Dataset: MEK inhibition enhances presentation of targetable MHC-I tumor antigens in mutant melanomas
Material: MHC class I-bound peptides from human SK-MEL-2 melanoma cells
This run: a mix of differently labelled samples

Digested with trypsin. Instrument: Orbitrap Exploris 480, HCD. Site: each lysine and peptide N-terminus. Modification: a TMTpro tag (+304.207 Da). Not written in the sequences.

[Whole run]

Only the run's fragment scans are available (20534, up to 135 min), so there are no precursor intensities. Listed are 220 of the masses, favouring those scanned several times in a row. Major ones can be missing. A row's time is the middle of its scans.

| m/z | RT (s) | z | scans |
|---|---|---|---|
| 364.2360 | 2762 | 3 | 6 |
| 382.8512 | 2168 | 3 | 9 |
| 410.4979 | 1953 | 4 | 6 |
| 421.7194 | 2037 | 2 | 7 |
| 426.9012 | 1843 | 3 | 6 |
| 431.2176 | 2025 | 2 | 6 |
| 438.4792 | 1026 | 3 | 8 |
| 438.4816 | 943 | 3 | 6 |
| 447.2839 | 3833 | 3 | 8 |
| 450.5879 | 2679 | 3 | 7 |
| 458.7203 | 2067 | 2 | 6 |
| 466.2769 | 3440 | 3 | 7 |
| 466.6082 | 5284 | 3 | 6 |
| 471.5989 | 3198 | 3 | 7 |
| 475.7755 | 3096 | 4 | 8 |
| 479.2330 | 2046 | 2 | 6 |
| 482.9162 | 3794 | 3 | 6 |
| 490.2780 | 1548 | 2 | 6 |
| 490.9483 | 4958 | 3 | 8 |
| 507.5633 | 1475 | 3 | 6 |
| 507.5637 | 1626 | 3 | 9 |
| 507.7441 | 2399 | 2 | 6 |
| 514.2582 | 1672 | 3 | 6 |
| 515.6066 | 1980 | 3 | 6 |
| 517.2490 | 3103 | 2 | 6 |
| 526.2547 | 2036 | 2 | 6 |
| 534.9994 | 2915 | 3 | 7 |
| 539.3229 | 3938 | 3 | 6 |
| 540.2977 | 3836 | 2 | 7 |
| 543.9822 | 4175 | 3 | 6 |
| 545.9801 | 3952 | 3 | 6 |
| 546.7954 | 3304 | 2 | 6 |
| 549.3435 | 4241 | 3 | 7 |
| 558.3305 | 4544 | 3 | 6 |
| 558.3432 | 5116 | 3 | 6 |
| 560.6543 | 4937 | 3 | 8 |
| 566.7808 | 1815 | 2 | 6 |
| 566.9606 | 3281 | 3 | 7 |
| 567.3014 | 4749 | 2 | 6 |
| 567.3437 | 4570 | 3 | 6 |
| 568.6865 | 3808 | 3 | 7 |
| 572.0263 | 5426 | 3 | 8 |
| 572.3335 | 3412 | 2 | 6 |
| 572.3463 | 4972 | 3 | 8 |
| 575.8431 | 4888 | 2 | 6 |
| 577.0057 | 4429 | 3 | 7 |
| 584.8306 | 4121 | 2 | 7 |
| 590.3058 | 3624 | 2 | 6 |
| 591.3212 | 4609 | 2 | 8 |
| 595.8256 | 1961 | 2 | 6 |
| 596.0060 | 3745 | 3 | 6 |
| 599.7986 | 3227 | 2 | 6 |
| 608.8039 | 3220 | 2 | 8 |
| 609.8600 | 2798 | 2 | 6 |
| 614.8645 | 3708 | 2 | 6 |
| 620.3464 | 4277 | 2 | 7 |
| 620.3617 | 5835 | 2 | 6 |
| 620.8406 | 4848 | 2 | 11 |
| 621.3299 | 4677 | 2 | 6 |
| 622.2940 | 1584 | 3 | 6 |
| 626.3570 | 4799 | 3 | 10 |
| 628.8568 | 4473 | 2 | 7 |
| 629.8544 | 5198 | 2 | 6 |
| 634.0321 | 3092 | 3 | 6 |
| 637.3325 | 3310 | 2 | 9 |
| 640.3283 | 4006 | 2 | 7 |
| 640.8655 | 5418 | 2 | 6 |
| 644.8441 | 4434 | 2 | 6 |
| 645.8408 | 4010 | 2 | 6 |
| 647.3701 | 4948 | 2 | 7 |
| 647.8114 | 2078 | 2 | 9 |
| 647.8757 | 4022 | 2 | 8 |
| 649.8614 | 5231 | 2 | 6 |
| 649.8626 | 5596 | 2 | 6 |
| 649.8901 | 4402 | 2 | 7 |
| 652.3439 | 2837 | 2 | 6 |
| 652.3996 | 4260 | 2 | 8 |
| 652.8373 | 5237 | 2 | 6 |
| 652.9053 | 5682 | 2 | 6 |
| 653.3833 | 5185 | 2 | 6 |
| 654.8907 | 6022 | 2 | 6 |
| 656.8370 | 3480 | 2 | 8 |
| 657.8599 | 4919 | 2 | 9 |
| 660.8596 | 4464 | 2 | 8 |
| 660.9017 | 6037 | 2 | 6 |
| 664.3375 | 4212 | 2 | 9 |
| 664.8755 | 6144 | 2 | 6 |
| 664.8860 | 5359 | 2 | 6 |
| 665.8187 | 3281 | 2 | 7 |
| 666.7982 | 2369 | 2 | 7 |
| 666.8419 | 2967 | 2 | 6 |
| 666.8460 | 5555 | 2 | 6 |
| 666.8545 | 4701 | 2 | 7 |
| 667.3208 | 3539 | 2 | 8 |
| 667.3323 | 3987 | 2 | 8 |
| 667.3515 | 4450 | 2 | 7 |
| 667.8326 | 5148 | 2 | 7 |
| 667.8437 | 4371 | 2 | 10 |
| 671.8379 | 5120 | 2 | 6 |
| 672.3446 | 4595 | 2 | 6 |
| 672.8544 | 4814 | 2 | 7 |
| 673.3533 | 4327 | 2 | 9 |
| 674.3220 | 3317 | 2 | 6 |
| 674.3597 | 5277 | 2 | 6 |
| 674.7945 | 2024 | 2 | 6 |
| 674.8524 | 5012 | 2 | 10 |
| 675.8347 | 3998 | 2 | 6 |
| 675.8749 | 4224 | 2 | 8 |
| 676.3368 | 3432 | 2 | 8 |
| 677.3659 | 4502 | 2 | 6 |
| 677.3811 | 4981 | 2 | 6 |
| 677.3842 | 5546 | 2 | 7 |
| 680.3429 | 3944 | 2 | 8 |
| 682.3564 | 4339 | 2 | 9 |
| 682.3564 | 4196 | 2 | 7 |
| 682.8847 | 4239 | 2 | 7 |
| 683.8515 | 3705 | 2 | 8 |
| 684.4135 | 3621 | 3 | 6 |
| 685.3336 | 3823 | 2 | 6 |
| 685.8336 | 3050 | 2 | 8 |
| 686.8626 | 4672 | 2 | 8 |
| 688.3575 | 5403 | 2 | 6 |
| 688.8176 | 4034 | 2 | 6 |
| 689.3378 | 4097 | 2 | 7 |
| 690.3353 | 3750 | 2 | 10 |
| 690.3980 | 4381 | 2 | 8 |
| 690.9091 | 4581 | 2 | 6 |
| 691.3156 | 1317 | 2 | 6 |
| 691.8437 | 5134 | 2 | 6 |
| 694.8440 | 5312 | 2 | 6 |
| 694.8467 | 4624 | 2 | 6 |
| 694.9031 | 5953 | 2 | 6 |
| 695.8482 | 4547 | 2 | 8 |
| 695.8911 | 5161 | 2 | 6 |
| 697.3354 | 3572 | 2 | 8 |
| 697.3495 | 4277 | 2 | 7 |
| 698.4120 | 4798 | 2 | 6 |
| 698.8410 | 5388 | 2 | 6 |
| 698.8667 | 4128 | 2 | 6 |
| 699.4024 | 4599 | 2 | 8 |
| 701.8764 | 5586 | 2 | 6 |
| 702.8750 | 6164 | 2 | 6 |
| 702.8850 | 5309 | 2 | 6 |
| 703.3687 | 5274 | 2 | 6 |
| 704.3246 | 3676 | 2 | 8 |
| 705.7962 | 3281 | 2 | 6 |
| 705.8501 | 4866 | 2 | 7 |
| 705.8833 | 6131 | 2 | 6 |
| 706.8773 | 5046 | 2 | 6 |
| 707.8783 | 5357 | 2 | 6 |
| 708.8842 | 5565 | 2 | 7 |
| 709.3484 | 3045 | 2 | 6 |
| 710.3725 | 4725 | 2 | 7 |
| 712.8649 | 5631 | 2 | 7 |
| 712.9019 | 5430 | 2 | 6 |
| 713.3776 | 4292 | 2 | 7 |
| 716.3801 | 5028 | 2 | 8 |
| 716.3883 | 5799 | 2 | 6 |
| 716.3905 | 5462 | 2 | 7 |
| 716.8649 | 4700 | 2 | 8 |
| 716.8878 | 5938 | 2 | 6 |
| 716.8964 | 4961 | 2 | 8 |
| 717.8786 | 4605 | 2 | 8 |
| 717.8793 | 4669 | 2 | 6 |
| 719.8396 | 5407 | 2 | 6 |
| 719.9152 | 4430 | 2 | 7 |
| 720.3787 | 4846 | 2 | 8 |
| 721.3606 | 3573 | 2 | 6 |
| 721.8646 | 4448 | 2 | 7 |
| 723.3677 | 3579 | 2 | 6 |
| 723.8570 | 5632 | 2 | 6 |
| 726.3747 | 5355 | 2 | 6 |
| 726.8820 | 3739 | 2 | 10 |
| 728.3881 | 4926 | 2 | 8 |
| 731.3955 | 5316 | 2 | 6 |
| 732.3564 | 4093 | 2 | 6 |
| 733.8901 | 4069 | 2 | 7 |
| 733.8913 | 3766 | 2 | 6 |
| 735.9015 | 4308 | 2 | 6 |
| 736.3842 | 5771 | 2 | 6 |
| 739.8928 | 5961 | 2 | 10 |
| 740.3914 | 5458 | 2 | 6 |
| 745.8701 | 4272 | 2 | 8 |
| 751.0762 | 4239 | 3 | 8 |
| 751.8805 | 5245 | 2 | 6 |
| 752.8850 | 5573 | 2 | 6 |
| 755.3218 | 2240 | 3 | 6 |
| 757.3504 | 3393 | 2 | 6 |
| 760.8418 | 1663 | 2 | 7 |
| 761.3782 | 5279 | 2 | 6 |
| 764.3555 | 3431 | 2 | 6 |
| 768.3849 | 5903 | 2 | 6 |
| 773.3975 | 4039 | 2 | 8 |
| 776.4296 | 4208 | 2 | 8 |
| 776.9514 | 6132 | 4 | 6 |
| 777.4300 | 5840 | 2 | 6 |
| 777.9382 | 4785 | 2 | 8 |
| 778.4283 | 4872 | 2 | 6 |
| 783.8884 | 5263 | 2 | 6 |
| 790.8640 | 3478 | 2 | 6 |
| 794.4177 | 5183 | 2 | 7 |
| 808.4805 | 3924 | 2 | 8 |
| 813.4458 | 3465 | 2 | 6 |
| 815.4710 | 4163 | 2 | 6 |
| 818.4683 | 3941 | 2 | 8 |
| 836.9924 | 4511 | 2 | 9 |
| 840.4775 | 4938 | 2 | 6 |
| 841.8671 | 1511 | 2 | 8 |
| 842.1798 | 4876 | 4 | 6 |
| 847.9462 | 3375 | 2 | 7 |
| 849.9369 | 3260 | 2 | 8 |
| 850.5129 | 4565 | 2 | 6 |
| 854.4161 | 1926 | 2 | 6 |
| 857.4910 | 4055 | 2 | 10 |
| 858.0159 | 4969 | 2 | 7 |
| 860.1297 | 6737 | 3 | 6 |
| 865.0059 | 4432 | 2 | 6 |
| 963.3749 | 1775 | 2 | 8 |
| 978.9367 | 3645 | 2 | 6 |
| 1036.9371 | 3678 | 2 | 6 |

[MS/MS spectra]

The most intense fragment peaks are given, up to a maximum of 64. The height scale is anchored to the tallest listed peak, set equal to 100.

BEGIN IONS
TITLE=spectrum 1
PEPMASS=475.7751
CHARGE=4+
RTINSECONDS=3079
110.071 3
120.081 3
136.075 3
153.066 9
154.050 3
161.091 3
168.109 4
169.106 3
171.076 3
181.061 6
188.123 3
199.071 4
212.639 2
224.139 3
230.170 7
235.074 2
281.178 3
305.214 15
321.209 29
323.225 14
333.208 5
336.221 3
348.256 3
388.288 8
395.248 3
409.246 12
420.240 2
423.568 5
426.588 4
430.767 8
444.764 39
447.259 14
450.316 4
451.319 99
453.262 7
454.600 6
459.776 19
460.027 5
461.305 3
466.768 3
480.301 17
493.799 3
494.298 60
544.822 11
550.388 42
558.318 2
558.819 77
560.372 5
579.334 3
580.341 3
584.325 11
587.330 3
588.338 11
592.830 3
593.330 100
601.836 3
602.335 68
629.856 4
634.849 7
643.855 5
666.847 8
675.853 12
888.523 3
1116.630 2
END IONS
Candidate sequences:
  RVQEAVESM(+15.99)VK | 0.99
What each peak is: 451.32 y1, 550.39 y2, 409.25 b4++, 888.52 b5, 444.76 b5++, 494.30 b6++, 1116.63 b7, 558.82 b7++, 602.34 b8++, 675.85 b9++, 593.33 b8-H2O++, 666.85 b9-H2O++, 459.78 precursor-CH4SO++++, 235.07 internal SM(+15.99), 305.21 cleaved tag, 460.03 precursor-CH4SO++++ isotope

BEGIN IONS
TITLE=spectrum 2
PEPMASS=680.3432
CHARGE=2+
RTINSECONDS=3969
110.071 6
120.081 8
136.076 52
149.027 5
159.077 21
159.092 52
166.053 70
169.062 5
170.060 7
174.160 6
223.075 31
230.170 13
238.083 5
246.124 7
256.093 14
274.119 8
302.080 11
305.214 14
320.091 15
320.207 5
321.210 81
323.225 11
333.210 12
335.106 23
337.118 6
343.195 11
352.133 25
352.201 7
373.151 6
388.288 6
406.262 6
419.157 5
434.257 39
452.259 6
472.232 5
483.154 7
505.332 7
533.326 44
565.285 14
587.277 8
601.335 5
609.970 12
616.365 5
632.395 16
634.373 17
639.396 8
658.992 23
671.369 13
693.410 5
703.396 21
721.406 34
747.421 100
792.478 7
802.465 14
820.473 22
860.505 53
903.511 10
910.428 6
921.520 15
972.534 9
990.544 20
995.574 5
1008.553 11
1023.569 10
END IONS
Candidate sequences:
  EVTSVTSWM(+15.99) | 0.99
What each peak is: 166.05 y1, 352.13 y2, 434.26 b1, 533.33 b2, 634.37 b3, 721.41 b4, 820.47 b5, 921.52 b6, 1008.55 b7, 616.37 b3-H2O, 703.40 b4-H2O, 802.47 b5-H2O, 903.51 b6-H2O, 990.54 b7-H2O, 406.26 a1, 505.33 a2, 693.41 a4, 792.48 a5, 159.09 immonium W, 305.21 cleaved tag

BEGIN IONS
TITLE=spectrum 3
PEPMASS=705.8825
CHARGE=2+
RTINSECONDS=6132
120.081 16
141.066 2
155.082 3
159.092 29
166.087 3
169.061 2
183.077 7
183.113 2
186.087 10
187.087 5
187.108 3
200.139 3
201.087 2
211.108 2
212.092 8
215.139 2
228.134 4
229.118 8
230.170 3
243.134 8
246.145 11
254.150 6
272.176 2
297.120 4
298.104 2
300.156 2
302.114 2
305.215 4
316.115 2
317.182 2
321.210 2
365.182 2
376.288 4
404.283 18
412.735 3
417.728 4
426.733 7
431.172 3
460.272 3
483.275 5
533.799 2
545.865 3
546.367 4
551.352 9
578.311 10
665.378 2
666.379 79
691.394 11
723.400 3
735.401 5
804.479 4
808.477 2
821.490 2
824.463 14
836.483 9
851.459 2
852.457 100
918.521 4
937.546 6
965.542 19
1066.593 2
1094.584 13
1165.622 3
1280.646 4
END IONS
Candidate sequences:
  VFDWIEANL | 0.99
What each peak is: 246.15 y2, 317.18 y3, 404.28 b1, 551.35 b2, 666.38 b3, 852.46 b4, 965.54 b5, 1094.58 b6, 1165.62 b7, 228.13 y2-H2O, 229.12 y2-NH3, 300.16 y3-NH3, 376.29 a1, 824.46 a4, 937.55 a5, 1066.59 a6, 183.08 internal EA-H2O, 186.09 internal AN, 201.09 internal EA, 215.14 internal IE-CO, 243.13 internal IE, 302.11 internal DW, 120.08 immonium F, 159.09 immonium W, 305.22 cleaved tag

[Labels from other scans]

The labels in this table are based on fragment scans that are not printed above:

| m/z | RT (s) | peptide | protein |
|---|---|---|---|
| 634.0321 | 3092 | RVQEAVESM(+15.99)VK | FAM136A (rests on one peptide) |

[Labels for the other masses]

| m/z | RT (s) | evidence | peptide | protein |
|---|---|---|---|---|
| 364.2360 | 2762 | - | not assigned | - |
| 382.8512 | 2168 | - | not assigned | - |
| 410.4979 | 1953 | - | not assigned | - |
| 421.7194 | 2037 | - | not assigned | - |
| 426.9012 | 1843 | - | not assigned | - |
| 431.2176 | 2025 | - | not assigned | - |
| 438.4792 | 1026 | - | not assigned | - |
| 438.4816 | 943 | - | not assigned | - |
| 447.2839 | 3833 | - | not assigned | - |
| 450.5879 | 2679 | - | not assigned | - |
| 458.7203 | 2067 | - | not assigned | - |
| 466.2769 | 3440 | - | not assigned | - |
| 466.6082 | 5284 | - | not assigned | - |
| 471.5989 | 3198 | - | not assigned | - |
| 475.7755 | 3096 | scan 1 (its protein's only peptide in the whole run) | RVQEAVESM(+15.99)VK | FAM136A (rests on one peptide) |
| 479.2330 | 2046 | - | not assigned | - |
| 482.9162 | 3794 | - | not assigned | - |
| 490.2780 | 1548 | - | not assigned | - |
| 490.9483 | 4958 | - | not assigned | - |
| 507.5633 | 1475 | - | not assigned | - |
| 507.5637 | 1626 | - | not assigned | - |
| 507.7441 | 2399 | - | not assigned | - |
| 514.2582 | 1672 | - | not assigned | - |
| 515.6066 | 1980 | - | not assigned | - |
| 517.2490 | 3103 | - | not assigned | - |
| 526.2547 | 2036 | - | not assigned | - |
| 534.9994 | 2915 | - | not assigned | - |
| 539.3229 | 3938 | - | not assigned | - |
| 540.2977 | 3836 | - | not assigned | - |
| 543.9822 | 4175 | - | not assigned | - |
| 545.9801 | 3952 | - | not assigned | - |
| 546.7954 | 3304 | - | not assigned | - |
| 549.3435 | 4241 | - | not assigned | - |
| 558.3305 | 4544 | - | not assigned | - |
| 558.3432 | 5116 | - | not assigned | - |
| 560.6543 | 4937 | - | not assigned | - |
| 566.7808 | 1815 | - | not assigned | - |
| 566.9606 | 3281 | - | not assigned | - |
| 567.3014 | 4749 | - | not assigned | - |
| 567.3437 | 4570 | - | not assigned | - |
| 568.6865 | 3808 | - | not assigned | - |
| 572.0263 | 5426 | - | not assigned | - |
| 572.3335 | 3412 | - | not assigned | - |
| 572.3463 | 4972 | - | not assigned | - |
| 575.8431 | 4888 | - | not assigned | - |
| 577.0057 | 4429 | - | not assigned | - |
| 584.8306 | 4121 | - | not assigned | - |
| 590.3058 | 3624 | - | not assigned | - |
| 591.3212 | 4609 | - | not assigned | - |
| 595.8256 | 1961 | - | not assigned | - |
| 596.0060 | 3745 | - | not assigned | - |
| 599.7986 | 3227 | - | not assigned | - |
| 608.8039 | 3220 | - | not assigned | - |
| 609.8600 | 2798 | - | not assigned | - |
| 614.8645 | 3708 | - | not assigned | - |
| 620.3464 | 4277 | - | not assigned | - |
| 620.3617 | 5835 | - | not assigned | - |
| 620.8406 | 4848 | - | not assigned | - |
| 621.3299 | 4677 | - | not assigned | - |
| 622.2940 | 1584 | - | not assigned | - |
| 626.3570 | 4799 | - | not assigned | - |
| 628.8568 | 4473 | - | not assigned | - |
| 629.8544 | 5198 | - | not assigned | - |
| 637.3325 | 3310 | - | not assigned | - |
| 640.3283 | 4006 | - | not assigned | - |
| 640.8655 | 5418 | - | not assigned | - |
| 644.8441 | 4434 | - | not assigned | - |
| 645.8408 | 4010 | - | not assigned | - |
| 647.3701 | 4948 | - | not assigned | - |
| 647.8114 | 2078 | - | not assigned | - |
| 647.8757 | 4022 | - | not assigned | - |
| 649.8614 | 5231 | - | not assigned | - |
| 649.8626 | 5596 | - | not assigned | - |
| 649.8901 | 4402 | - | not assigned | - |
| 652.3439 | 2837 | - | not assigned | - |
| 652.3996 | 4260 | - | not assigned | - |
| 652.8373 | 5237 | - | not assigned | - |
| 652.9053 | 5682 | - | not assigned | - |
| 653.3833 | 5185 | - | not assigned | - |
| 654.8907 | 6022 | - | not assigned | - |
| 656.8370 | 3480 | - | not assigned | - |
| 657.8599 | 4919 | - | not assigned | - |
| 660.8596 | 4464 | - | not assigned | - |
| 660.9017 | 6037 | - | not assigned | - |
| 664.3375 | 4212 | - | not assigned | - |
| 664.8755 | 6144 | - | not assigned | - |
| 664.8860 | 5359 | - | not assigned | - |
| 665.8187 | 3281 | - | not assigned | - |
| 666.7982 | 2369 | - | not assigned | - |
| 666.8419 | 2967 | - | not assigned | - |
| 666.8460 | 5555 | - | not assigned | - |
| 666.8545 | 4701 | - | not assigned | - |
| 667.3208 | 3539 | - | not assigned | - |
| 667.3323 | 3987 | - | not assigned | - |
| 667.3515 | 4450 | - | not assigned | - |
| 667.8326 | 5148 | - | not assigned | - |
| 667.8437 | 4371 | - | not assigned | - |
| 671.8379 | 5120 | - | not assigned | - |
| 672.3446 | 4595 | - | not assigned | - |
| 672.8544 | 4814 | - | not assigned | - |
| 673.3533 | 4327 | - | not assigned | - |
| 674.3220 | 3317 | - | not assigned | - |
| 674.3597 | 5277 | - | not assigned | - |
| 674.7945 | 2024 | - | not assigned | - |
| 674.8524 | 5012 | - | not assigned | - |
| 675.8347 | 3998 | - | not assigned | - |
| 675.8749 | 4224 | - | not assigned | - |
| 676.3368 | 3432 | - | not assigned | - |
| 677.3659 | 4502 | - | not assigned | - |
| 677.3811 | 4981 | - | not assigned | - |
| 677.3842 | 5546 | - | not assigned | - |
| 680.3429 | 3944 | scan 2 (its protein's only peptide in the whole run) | EVTSVTSWM(+15.99) | SNX14 (rests on one peptide) |
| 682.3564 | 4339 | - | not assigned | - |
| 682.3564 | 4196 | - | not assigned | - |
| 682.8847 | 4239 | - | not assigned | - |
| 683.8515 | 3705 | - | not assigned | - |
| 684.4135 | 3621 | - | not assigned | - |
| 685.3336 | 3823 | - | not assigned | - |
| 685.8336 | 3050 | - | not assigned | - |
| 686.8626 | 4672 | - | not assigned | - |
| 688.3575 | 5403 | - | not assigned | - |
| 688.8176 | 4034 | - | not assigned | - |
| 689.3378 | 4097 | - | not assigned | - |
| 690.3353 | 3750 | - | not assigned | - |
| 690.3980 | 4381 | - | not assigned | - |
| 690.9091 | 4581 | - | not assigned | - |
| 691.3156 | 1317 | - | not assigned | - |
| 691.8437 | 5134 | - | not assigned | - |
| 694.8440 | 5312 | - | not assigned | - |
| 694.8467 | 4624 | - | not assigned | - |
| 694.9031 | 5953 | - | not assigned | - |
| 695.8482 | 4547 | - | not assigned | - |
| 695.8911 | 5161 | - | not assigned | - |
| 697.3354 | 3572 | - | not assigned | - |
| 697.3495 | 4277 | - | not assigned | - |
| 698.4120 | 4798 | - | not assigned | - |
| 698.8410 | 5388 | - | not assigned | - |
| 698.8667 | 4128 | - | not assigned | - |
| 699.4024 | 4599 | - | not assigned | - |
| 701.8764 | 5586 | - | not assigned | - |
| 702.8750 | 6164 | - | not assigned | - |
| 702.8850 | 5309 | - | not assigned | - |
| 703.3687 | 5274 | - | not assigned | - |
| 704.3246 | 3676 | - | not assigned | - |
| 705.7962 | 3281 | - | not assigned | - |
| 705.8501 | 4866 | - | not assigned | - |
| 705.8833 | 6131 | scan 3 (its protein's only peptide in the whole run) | VFDWIEANL | EIF4G1 (rests on one peptide) |
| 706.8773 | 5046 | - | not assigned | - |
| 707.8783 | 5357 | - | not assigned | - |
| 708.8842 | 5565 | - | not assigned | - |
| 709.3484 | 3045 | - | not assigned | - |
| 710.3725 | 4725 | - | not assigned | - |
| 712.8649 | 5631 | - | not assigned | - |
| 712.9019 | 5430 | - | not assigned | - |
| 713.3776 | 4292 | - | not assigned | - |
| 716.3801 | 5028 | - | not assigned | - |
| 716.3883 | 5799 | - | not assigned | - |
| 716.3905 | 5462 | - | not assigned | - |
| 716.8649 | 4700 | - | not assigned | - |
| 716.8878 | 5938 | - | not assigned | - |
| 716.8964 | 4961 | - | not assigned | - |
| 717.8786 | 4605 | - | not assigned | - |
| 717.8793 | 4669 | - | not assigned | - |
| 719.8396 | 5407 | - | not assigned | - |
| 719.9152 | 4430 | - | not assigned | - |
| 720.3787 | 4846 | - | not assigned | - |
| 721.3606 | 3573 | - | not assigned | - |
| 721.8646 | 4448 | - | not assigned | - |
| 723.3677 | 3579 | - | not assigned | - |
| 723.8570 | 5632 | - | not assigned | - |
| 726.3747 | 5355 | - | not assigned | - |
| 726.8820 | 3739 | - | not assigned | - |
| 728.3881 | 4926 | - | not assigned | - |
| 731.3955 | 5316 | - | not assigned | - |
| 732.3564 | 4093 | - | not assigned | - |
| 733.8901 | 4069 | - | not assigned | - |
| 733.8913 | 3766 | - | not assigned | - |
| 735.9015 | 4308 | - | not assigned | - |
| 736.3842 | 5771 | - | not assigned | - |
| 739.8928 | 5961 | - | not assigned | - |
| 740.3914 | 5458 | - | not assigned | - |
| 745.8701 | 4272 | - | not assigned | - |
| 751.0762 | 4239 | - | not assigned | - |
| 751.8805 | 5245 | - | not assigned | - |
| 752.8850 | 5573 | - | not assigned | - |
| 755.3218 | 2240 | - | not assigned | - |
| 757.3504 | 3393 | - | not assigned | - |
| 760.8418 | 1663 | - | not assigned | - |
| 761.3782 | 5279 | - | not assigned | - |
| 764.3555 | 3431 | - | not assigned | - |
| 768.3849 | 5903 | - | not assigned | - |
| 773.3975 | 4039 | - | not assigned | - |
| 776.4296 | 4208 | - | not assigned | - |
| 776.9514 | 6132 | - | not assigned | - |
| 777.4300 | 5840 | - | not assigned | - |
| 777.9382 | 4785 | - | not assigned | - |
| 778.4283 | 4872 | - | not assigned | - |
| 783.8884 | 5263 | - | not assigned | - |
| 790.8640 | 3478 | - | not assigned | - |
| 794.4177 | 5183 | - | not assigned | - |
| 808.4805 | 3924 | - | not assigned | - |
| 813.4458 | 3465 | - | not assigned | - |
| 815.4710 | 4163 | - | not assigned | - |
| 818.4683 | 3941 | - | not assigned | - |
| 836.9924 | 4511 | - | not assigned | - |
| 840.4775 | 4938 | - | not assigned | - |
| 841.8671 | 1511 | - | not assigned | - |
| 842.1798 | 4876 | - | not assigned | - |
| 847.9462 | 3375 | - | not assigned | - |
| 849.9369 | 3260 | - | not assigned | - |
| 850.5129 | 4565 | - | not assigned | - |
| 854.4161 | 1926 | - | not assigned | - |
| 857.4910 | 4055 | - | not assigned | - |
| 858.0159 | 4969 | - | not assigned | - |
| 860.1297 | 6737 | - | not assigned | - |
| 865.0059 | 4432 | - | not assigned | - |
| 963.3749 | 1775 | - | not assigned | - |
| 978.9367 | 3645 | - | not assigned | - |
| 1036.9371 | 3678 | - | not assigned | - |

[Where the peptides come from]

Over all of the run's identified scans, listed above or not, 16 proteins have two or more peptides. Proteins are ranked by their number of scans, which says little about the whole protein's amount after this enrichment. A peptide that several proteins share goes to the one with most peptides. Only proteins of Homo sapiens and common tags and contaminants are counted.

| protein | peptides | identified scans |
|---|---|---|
| Vimentin (VIM, P08670) | 13 | 77 |
| High mobility group protein HMG-I/HMG-Y (HMGA1, P17096) | 5 | 25 |
| Small ribosomal subunit protein uS3 (RPS3, P23396) | 3 | 24 |
| Gamma-interferon-inducible protein 16 (IFI16, Q16666) | 3 | 22 |
| U5 small nuclear ribonucleoprotein 200 kDa helicase (SNRNP200, O75643) | 2 | 16 |
| Albumin (ALB, P02769, Bos taurus), a common contaminant | 5 | 15 |
| High mobility group nucleosome-binding domain-containing protein 4 (HMGN4, O00479) | 2 | 13 |
| Large ribosomal subunit protein eL13 (RPL13, P26373) | 4 | 12 |
| WD repeat-containing protein 46 (WDR46, O15213) | 2 | 11 |
| T-complex protein 1 subunit eta (CCT7, Q99832) | 2 | 11 |
| Trans-Golgi network integral membrane protein 2 (TGOLN2, O43493) | 2 | 11 |
| Non-histone chromosomal protein HMG-17 (HMGN2, P05204) | 4 | 10 |
| Eukaryotic translation initiation factor 4H (EIF4H, Q15056) | 3 | 9 |
| Endothelial differentiation-related factor 1 (EDF1, O60869) | 2 | 9 |
| Large ribosomal subunit protein eL31 (RPL31, P62899) | 2 | 8 |
| Ubiquitin-ribosomal protein eL40 fusion protein (UBA52, P62987) (or a close relative) | 2 | 6 |